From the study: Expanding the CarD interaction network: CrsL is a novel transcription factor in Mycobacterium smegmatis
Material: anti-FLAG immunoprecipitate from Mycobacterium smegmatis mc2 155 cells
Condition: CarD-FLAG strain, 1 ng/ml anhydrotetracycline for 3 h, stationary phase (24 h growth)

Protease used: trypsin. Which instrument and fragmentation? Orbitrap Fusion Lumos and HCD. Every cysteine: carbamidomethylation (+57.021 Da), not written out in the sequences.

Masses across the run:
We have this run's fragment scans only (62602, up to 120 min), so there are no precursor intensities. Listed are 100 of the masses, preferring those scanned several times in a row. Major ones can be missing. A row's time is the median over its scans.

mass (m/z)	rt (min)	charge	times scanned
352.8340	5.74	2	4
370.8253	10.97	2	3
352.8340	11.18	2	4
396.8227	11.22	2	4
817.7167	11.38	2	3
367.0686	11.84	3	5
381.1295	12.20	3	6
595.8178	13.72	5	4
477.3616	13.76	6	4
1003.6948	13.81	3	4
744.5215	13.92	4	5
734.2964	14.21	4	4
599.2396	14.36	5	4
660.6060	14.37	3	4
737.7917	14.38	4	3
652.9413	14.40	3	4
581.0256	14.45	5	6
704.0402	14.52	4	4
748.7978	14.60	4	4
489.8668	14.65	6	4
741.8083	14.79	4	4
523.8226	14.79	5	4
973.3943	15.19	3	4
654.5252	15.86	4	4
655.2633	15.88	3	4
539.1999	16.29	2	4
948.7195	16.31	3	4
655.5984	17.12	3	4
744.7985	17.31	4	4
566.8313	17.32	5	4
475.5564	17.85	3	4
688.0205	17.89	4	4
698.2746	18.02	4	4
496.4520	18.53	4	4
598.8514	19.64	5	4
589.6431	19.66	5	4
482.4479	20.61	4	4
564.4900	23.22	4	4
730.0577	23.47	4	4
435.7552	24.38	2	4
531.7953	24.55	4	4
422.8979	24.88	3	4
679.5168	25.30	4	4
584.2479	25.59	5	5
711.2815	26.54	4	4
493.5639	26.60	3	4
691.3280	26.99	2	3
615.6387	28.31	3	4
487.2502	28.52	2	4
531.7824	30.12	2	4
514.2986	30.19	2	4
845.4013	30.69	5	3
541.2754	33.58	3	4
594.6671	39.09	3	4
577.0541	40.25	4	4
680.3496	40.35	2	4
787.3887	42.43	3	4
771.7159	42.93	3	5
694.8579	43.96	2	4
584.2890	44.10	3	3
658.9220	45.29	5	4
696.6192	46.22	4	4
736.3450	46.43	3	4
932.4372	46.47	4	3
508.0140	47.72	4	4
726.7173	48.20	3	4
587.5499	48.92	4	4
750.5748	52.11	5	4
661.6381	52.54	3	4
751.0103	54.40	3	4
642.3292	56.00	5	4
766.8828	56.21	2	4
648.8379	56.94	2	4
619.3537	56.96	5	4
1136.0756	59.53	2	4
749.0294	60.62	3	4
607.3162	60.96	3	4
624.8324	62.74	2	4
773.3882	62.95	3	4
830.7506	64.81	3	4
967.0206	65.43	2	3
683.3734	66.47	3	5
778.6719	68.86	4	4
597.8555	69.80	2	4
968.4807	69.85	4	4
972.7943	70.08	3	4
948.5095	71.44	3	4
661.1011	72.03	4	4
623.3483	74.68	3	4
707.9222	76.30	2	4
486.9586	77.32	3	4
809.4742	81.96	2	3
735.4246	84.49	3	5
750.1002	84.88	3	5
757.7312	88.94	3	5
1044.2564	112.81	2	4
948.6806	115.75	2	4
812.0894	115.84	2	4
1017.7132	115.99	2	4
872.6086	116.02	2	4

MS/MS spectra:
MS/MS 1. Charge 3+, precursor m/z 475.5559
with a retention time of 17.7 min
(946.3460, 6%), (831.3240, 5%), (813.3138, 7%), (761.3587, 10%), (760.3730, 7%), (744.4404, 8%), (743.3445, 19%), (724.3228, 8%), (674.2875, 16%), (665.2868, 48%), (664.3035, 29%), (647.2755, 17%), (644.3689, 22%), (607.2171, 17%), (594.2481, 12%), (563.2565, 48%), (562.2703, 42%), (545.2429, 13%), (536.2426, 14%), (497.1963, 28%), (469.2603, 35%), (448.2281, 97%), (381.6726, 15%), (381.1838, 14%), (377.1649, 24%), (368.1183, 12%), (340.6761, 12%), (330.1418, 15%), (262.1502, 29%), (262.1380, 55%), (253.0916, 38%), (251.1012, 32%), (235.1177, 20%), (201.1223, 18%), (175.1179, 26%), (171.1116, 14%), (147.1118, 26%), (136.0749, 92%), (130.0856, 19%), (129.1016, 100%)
Peak annotations: 175.1179 [y1], 262.1502 [y2], 381.6726 [b7²⁺], 448.2281 [y3], 497.1963 [int. HTEE], 536.2426 [b5], 545.2429 [y4-NH3], 562.2703 [y4], 594.2481 [int. PHTEE], 647.2755 [b6-H2O], 665.2868 [b6], 743.3445 [y6-NH3], 760.3730 [y6]
Candidate peptides:
1. APHTEEPTNWSR - 99%
Protein: RNA polymerase-binding transcription factor CarD (carD, A0R561)

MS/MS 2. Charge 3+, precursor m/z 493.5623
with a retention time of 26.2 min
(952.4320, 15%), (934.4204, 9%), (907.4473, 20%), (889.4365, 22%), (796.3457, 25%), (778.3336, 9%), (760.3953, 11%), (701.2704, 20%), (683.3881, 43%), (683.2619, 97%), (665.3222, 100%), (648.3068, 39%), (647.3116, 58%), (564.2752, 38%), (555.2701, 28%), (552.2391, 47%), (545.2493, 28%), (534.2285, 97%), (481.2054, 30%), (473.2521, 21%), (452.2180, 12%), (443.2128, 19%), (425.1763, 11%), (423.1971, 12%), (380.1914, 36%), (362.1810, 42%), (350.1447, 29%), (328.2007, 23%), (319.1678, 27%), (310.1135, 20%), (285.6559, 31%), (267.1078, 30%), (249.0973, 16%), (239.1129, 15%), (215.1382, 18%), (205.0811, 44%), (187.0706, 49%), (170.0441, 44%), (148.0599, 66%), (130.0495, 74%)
Peak annotations: 130.0495 [y1-H2O], 148.0599 [y1], 187.0706 [y2-H2O], 205.0811 [y2], 215.1382 [a2], 239.1129 [int. HT], 249.0973 [int. EH-H2O], 267.1078 [int. EH], 310.1135 [int. HGD], 362.1810 [b3-H2O], 380.1914 [b3], 423.1971 [int. IHGD], 425.1763 [int. HTEG], 534.2285 [b5-H2O], 552.2391 [b5], 564.2752 [b10-H2O²⁺], 647.3116 [b6-H2O], 665.3222 [b6], 683.2619 [y6-H2O], 701.2704 [y6], 760.3953 [b7-H2O], 796.3457 [y7-H2O], 889.4365 [b8-H2O], 907.4473 [b8]
Candidate peptides:
1. EIHGDLLEHTEGE - 95%
Protein: DNA-directed RNA polymerase subunit omega (rpoZ, A0QWT1)

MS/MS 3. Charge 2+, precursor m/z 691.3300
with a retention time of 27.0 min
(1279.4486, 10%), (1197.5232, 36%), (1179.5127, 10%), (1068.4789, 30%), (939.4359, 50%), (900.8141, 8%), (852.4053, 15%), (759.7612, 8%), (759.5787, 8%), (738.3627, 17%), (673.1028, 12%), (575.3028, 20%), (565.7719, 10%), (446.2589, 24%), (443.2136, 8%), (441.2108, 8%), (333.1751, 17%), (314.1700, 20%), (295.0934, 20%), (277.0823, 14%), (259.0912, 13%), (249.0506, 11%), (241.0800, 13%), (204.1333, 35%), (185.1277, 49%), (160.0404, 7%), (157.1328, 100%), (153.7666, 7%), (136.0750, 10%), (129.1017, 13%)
Peak annotations: 129.1017 [y1-H2O], 136.0750 [Y immonium], 157.1328 [a2], 185.1277 [b2], 204.1333 [y2], 241.0800 [int. EE-H2O], 259.0912 [int. EE], 314.1700 [b3], 333.1751 [y3], 443.2136 [b4], 446.2589 [y4], 575.3028 [y5], 738.3627 [y6], 852.4053 [y7], 939.4359 [y8], 1068.4789 [y9], 1179.5127 [y10-H2O], 1197.5232 [y10]
Candidate peptides:
1. ALEESNYELEGK - 99%
Protein: Keratin, type I cytoskeletal 10 (KRT10, P13645, Homo sapiens) (or a close relative), a common contaminant

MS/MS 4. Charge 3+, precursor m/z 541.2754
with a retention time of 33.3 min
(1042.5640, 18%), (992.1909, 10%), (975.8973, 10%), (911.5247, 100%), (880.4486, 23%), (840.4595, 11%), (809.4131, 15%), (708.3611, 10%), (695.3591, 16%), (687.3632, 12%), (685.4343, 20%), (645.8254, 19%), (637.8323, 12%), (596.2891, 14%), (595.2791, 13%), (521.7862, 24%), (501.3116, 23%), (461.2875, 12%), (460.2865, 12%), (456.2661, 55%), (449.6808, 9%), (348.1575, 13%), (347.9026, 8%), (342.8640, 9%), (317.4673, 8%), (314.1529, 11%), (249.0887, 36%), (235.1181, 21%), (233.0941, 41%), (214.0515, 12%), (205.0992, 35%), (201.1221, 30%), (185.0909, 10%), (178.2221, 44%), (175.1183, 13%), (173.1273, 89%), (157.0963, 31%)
Peak annotations: 175.1183 [y1], 185.0909 [b2-CH4SO], 249.0887 [b2], 348.1575 [b3], 456.2661 [y8²⁺], 501.3116 [y4], 521.7862 [y9²⁺], 637.8323 [y11²⁺], 685.4343 [y6], 687.3632 [y12²⁺], 911.5247 [y8], 1042.5640 [y9]
Candidate peptides:
1. TM[+15.9949]VTMMPEALTKPR - 60%
2. TMVTM[+15.9949]MPEALTKPR - 35%
Protein: Pre-mycofactocin synthase (mftD, A0QSB9)

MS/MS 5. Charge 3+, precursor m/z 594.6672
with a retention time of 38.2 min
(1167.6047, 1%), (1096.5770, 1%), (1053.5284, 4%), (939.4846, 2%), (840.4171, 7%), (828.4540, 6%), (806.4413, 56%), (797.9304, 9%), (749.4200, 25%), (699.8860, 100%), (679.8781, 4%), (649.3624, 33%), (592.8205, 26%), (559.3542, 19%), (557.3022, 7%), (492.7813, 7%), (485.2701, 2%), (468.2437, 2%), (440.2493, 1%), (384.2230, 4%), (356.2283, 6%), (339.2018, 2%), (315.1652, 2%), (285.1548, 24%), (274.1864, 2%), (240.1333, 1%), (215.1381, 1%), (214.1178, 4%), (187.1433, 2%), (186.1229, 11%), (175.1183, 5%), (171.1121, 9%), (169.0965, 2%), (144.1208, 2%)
Peak annotations: 171.1121 [b2], 175.1183 [y1], 186.1229 [int. NV-CO], 187.1433 [int. TL-CO], 214.1178 [int. NV], 215.1381 [int. TL], 285.1548 [b3], 315.1652 [int. NVT], 356.2283 [a4], 384.2230 [b4], 468.2437 [b5-NH3], 485.2701 [b5], 492.7813 [y9²⁺], 557.3022 [y10²⁺], 559.3542 [y5], 592.8205 [y11²⁺], 649.3624 [y12²⁺], 699.8860 [y13²⁺], 749.4200 [y14²⁺], 797.9304 [y15-NH3²⁺], 806.4413 [y15²⁺], 828.4540 [y8], 1096.5770 [y10-NH3], 1167.6047 [y11-NH3]
Candidate peptides:
1. GINVTLAERGPDGTLIR - 99%
Protein: DNA-directed RNA polymerase subunit beta' (rpoC, A0QS66)

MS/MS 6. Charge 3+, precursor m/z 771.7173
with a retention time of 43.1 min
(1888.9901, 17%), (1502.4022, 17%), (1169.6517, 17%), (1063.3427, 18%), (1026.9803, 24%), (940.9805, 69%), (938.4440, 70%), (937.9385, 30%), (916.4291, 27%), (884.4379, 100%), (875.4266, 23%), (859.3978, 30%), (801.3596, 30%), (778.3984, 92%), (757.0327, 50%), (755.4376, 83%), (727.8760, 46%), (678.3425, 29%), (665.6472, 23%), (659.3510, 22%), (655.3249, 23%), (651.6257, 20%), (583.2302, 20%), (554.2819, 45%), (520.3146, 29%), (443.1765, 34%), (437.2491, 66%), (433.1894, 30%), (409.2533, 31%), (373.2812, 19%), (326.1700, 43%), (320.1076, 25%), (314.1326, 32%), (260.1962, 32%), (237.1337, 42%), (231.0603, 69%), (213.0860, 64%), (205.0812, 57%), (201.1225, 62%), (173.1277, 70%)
Peak annotations: 205.0812 [y2], 314.1326 [int. PDT], 320.1076 [y3], 326.1700 [int. IPD], 433.1894 [y4], 443.1765 [int. PDTE], 554.2819 [int. PDLLD], 678.3425 [b13²⁺], 727.8760 [b14²⁺], 755.4376 [b7], 778.3984 [b15²⁺], 859.3978 [y8], 875.4266 [b17-H2O²⁺], 884.4379 [b17²⁺], 940.9805 [b18²⁺]
Candidate peptides:
1. KAKQEGIPDTESAVTPDLLDDA - 90%
Protein: Probable cell division protein WhiA (whiA, A0QWV9)

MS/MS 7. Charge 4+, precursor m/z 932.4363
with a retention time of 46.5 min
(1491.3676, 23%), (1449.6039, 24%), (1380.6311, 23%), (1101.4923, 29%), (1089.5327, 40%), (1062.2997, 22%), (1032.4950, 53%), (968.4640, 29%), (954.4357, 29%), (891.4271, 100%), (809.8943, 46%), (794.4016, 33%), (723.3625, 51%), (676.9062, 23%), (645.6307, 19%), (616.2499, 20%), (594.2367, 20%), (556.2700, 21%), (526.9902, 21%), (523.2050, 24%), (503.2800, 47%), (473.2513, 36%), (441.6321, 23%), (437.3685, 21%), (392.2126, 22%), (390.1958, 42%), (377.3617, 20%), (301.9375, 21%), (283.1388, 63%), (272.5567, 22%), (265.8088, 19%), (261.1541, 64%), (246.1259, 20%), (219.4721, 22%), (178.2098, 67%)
Peak annotations: 246.1259 [a2], 261.1541 [y3], 283.1388 [int. PGQ], 390.1958 [y4], 473.2513 [b4], 503.2800 [y5], 616.2499 [y11-NH3²⁺], 723.3625 [y7], 794.4016 [y8], 809.8943 [b15²⁺], 891.4271 [b16²⁺], 954.4357 [y9], 968.4640 [b18²⁺], 1032.4950 [b19²⁺], 1101.4923 [y10], 1449.6039 [y13]
Candidate peptides:
1. CLKAPILSDSSCKSAYPGQITSNM[+15.9949]FCAGYLEGGK - 90%
Protein: Serine protease 1 (PRSS1, P00760, Bos taurus), a common contaminant

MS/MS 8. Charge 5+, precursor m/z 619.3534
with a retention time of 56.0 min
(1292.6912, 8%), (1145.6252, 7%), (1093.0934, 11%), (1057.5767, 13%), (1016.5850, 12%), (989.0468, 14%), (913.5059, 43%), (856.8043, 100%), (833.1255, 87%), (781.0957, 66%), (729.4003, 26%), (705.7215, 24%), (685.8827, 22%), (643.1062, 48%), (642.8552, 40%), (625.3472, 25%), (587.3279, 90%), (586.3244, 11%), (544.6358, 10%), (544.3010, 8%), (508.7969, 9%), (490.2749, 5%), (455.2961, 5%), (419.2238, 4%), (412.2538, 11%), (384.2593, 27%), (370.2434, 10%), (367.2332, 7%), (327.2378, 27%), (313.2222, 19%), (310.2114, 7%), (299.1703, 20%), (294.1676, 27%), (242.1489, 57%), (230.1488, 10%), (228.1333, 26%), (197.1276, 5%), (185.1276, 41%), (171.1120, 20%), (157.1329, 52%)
Peak annotations: 157.1329 [a2], 171.1120 [int. GL], 185.1276 [b2], 228.1333 [int. GLG], 230.1488 [int. TK], 242.1489 [b3], 294.1676 [y5²⁺], 299.1703 [int. AGLG], 384.2593 [a5], 412.2538 [b5], 490.2749 [y4], 508.7969 [y9²⁺], 544.3010 [y14³⁺], 544.6358 [y14³⁺ iso1], 587.3279 [y5], 781.0957 [y21³⁺], 833.1255 [y23³⁺], 856.8043 [y24³⁺], 913.5059 [y26³⁺], 989.0468 [y17²⁺], 1016.5850 [y9], 1057.5767 [y18²⁺], 1093.0934 [y19²⁺], 1145.6252 [y10], 1292.6912 [y11]
Candidate peptides:
1. LAGLGLAGVGVAHFAKPQLFESITKPAFPR - 99%
Protein: DoxX family protein (MSMEI_0796, I7G2G0)

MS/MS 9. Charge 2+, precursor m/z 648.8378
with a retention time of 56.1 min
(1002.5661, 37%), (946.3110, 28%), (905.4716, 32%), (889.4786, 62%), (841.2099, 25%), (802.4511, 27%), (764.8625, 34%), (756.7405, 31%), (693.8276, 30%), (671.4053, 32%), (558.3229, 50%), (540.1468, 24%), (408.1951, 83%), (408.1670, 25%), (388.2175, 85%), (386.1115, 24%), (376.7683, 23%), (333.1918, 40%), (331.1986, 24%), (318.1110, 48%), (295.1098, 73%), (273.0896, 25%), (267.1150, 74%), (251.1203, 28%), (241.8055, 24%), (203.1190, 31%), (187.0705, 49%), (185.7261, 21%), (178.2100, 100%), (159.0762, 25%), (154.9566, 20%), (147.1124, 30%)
Peak annotations: 147.1124 [y1], 267.1150 [a2], 295.1098 [b2], 331.1986 [y3], 388.2175 [y4], 408.1951 [b3], 558.3229 [y6], 671.4053 [y7], 802.4511 [y8], 889.4786 [y9], 1002.5661 [y10]
Candidate peptides:
1. M[+15.9949]FLSMLGIGPSK - 99%
Protein: Uncharacterized protein (MSMEI_5730, I7GFU6)

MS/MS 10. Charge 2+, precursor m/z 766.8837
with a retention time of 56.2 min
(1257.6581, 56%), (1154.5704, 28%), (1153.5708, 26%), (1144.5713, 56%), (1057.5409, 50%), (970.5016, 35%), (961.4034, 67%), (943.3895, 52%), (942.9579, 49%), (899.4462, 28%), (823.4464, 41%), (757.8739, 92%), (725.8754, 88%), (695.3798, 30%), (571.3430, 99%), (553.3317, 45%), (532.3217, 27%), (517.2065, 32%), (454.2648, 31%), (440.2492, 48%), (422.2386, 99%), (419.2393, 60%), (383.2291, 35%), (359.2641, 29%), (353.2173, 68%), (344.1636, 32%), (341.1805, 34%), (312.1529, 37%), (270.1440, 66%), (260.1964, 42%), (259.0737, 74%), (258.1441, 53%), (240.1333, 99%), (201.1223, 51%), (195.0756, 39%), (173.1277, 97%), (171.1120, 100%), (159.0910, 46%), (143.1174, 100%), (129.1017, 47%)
Peak annotations: 259.0737 [b2-NH3], 419.2393 [y3], 532.3217 [y4], 695.3798 [y5], 757.8739 [precursor-H2O²⁺], 823.4464 [y6], 970.5016 [y7], 1057.5409 [y8], 1144.5713 [y9], 1257.6581 [y10]
Candidate peptides:
1. QM[+15.9949]ISSFQYLFPR - 99%
Protein: Rmt2 (rmt2, Q2YHI2)

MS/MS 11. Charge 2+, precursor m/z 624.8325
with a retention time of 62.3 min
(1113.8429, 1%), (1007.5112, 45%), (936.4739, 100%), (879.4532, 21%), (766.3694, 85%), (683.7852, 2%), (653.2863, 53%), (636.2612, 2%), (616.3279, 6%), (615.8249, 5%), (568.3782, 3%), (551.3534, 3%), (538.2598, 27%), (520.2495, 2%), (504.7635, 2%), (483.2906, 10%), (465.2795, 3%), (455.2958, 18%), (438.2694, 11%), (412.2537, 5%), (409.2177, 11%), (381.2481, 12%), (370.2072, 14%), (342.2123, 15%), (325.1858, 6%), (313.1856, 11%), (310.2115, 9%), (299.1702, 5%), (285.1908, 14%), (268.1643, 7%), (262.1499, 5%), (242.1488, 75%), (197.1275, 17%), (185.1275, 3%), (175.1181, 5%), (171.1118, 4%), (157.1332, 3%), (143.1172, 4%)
Peak annotations: 143.1172 [int. GL-CO], 157.1332 [int. LA-CO], 171.1118 [int. GL], 175.1181 [y1], 185.1275 [int. LA], 242.1488 [b3], 262.1499 [y2], 285.1908 [a4], 299.1702 [int. GLAG], 313.1856 [b4], 342.2123 [a5], 370.2072 [b5], 409.2177 [y3], 455.2958 [a6], 465.2795 [b6-H2O], 483.2906 [b6], 520.2495 [y4-H2O], 538.2598 [y4], 615.8249 [precursor-H2O²⁺], 616.3279 [precursor-H2O²⁺ iso1], 636.2612 [y5-NH3], 653.2863 [y5], 766.3694 [y6], 879.4532 [y7], 936.4739 [y8], 1007.5112 [y9]
Candidate peptides:
1. AGLAGLLDEFSR - 99%
Protein: Transmembrane protein (MSMEI_3598, I7GA82)

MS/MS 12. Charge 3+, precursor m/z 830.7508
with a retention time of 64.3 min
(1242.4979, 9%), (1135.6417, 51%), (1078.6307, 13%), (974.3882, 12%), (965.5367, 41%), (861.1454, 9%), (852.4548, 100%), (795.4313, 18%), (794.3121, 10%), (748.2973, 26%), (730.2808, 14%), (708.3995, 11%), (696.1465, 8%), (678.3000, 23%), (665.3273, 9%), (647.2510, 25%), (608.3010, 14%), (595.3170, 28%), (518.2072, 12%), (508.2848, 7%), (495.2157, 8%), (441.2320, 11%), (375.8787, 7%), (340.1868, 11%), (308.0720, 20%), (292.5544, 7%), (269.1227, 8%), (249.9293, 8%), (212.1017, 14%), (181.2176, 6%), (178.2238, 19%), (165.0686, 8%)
Peak annotations: 212.1017 [int. PN], 269.1227 [int. GPN], 308.0720 [b2], 340.1868 [int. PIE], 441.2320 [int. PIET], 495.2157 [int. PEGPN], 508.2848 [y4], 518.2072 [b4], 595.3170 [y5], 608.3010 [int. PEGPNI], 647.2510 [b5], 708.3995 [y6], 730.2808 [b6-H2O], 748.2973 [b6], 795.4313 [y7], 852.4548 [y8], 965.5367 [y9], 974.3882 [b8], 1135.6417 [y11], 1242.4979 [b11]
Candidate peptides:
1. M[+15.9949]CPIETPEGPNIGLIGSLSVYAR - 99%
Protein: DNA-directed RNA polymerase subunit beta (rpoB, P60281)

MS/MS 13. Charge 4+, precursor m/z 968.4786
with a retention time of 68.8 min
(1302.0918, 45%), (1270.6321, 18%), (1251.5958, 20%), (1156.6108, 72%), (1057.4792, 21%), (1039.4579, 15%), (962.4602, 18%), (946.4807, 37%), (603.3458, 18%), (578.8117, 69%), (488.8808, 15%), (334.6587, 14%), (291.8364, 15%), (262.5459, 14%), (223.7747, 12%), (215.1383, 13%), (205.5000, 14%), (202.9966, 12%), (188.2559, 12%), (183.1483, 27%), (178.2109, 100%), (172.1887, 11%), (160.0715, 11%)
Peak annotations: 215.1383 [a2], 578.8117 [y10²⁺], 603.3458 [y5], 946.4807 [y8], 1156.6108 [y10], 1251.5958 [b11]
Candidate peptides:
1. ELNADSEHIEIGPSPAEADHIASFALPIDDLDLTVR - 60%
2. anything else - 40%
Protein: DNA-directed RNA polymerase subunit alpha (rpoA, A0QSL8), if the peptide is right

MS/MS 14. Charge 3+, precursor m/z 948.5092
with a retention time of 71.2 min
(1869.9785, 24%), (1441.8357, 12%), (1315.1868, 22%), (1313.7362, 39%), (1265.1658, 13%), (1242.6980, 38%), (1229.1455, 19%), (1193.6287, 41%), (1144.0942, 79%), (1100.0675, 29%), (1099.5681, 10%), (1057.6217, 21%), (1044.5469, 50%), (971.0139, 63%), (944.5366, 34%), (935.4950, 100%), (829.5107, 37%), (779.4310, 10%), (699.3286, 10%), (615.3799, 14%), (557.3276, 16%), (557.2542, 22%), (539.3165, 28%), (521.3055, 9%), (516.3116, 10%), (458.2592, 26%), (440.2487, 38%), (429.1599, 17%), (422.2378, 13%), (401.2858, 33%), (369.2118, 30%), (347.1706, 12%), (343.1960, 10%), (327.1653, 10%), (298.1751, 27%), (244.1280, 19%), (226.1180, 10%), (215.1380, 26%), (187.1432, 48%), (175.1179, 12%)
Peak annotations: 175.1179 [y1], 187.1432 [a2], 215.1380 [b2], 244.1280 [int. DK], 298.1751 [b3-H2O], 343.1960 [int. TAAV], 347.1706 [int. AQF], 369.2118 [b4-H2O], 401.2858 [y3], 429.1599 [int. PSED], 440.2487 [b5-H2O], 458.2592 [b5], 516.3116 [y4], 539.3165 [b6-H2O], 557.2542 [int. PSEDK], 557.3276 [b6], 615.3799 [y5], 829.5107 [y7], 935.4950 [y17²⁺], 944.5366 [y8], 971.0139 [y18²⁺], 1044.5469 [y19²⁺], 1057.6217 [y9], 1099.5681 [y20-H2O²⁺], 1100.0675 [y20-NH3²⁺], 1144.0942 [y21²⁺], 1193.6287 [y22²⁺], 1229.1455 [y23²⁺], 1242.6980 [y11], 1313.7362 [y12], 1315.1868 [y25²⁺], 1441.8357 [y13], 1869.9785 [y17]
Candidate peptides:
1. TLTAAVAQFAPSEDKAANLDTIVDLLR - 99%
Protein: Nitrilase/cyanide hydratase and apolipoprotein N-acyltransferase (MSMEG_3347, A0QXL6)

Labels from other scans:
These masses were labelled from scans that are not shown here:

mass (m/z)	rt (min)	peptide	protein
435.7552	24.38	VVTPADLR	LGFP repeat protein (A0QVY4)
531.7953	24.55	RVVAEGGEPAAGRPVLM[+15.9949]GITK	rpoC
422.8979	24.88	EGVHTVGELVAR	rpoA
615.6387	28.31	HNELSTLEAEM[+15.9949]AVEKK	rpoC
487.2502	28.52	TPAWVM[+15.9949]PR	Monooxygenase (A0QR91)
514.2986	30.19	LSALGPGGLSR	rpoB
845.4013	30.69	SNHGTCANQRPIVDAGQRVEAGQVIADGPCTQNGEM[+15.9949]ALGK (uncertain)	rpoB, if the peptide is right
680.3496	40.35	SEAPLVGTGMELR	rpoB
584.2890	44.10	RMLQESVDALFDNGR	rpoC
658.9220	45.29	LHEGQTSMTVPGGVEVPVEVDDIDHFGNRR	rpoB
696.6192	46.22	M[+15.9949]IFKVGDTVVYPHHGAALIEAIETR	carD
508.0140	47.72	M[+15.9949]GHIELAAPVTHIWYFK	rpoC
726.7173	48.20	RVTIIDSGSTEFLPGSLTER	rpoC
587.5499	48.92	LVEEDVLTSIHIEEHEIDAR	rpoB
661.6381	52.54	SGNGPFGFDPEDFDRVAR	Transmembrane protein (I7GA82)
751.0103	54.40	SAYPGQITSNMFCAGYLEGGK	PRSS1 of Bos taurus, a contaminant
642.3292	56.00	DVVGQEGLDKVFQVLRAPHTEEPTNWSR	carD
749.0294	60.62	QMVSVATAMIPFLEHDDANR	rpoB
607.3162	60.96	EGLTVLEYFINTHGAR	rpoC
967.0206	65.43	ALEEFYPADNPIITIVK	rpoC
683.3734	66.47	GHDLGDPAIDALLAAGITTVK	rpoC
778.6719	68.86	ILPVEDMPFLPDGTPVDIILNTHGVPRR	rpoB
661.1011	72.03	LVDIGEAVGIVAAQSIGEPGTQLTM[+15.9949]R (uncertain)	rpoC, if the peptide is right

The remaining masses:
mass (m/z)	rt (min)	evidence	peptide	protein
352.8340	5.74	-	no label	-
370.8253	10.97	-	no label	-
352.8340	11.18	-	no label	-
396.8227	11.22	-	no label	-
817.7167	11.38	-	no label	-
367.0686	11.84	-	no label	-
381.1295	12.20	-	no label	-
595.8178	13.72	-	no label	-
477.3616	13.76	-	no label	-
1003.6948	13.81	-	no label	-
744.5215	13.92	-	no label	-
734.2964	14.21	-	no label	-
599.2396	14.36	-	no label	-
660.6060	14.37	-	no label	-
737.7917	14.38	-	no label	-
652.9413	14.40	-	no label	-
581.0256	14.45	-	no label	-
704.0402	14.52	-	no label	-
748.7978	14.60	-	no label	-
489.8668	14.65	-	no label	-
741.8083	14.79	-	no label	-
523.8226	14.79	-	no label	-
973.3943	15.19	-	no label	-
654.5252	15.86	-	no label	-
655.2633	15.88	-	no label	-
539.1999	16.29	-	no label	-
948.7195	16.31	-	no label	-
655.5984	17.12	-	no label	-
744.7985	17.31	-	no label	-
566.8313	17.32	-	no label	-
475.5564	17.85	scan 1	APHTEEPTNWSR	carD
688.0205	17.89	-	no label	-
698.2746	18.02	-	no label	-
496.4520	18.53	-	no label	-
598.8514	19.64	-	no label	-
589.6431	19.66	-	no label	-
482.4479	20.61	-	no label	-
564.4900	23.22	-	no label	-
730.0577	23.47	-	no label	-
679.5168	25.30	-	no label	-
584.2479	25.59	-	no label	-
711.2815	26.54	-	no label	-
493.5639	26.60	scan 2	EIHGDLLEHTEGE	rpoZ
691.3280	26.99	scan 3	ALEESNYELEGK	KRT10 of Homo sapiens (or a close relative), a contaminant
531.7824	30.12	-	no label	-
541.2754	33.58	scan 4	TM[+15.9949]VTMMPEALTKPR (site uncertain)	mftD
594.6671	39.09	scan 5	GINVTLAERGPDGTLIR	rpoC
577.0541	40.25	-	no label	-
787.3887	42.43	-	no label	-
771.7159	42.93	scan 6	KAKQEGIPDTESAVTPDLLDDA	whiA
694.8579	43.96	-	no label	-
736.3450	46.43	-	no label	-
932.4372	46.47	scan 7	CLKAPILSDSSCKSAYPGQITSNM[+15.9949]FCAGYLEGGK	PRSS1 of Bos taurus, a contaminant
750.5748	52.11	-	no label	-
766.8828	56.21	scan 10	QM[+15.9949]ISSFQYLFPR	rmt2
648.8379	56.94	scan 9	M[+15.9949]FLSMLGIGPSK	Uncharacterized protein (I7GFU6)
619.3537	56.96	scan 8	LAGLGLAGVGVAHFAKPQLFESITKPAFPR	DoxX family protein (I7G2G0)
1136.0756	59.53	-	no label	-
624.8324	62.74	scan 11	AGLAGLLDEFSR	Transmembrane protein (I7GA82)
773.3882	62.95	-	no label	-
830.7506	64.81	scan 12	M[+15.9949]CPIETPEGPNIGLIGSLSVYAR	rpoB
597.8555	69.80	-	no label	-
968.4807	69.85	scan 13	ELNADSEHIEIGPSPAEADHIASFALPIDDLDLTVR (uncertain)	rpoA, if the peptide is right
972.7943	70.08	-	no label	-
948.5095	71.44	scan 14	TLTAAVAQFAPSEDKAANLDTIVDLLR	Nitrilase/cyanide hydratase and apolipoprotein N-acyltransferase (A0QXL6)
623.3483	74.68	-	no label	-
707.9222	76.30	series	likely an ethoxylated polymer, one of a series 44.026 Da apart in neutral mass	-
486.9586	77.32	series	likely an ethoxylated polymer, one of a series 44.026 Da apart in neutral mass	-
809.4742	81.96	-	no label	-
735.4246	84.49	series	likely an ethoxylated polymer, one of a series 44.026 Da apart in neutral mass	-
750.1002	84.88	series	likely an ethoxylated polymer, one of a series 44.026 Da apart in neutral mass	-
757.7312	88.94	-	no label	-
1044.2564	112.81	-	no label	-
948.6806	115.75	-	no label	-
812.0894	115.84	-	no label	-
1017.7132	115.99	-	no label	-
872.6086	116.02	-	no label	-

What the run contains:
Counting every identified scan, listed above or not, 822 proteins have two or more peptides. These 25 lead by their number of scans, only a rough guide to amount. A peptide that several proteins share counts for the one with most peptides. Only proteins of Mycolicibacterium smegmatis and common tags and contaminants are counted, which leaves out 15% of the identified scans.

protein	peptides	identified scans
DNA-directed RNA polymerase subunit beta' (rpoC, A0QS66)	193	592
Serine protease 1 (PRSS1, P00760, Bos taurus), a common contaminant	101	568
DNA-directed RNA polymerase subunit beta (rpoB, P60281)	138	402
RNA polymerase-binding transcription factor CarD (carD, A0R561)	58	265
DNA-directed RNA polymerase subunit alpha (rpoA, A0QSL8)	59	174
Uncharacterized protein (MSMEI_5730, I7GFU6)	20	135
Keratin, type II cytoskeletal 1 (KRT1, P04264, Homo sapiens), a common contaminant	56	107
Nitrilase/cyanide hydratase and apolipoprotein N-acyltransferase (MSMEG_3347, A0QXL6)	33	100
Keratin, type I cytoskeletal 10 (KRT10, P13645, Homo sapiens), a common contaminant	49	90
Pyruvate dehydrogenase E1 component (aceE, A0R0B0)	52	77
LGFP repeat protein (MSMEG_2739, A0QVY4)	42	76
Geranylgeranyl reductase (MSMEI_0998, I7G7T9)	35	70
Keratin, type II cytoskeletal 2 epidermal (KRT2, P35908, Homo sapiens), a common contaminant	40	68
Fatty acid synthase (MSMEI_4637, I7GCU8)	60	64
Glycerol-3-phosphate dehydrogenase (MSMEG_6761, A0R730)	43	63
Monooxygenase (MSMEG_1030, A0QR91)	42	60
Glycerol kinase (glpK, I7FVN6)	34	54
Polyketide synthase (pks, Q3L885)	45	48
tRNA pseudouridine synthase A (truA, I7FGI9)	24	47
ATP synthase subunit beta (atpD, A0R200)	27	46
Galactofuranosyltransferase GlfT2 (glfT2, A0R628)	33	45
Rmt2 (rmt2, Q2YHI2)	16	45
Transcriptional regulator, CdaR, putative (MSMEG_4006, A0QZF4)	30	44
Keratin, type I cytoskeletal 9 (KRT9, P35527, Homo sapiens), a common contaminant	26	44
RNA polymerase sigma-F factor (MSMEG_1804, A0QTD8)	22	44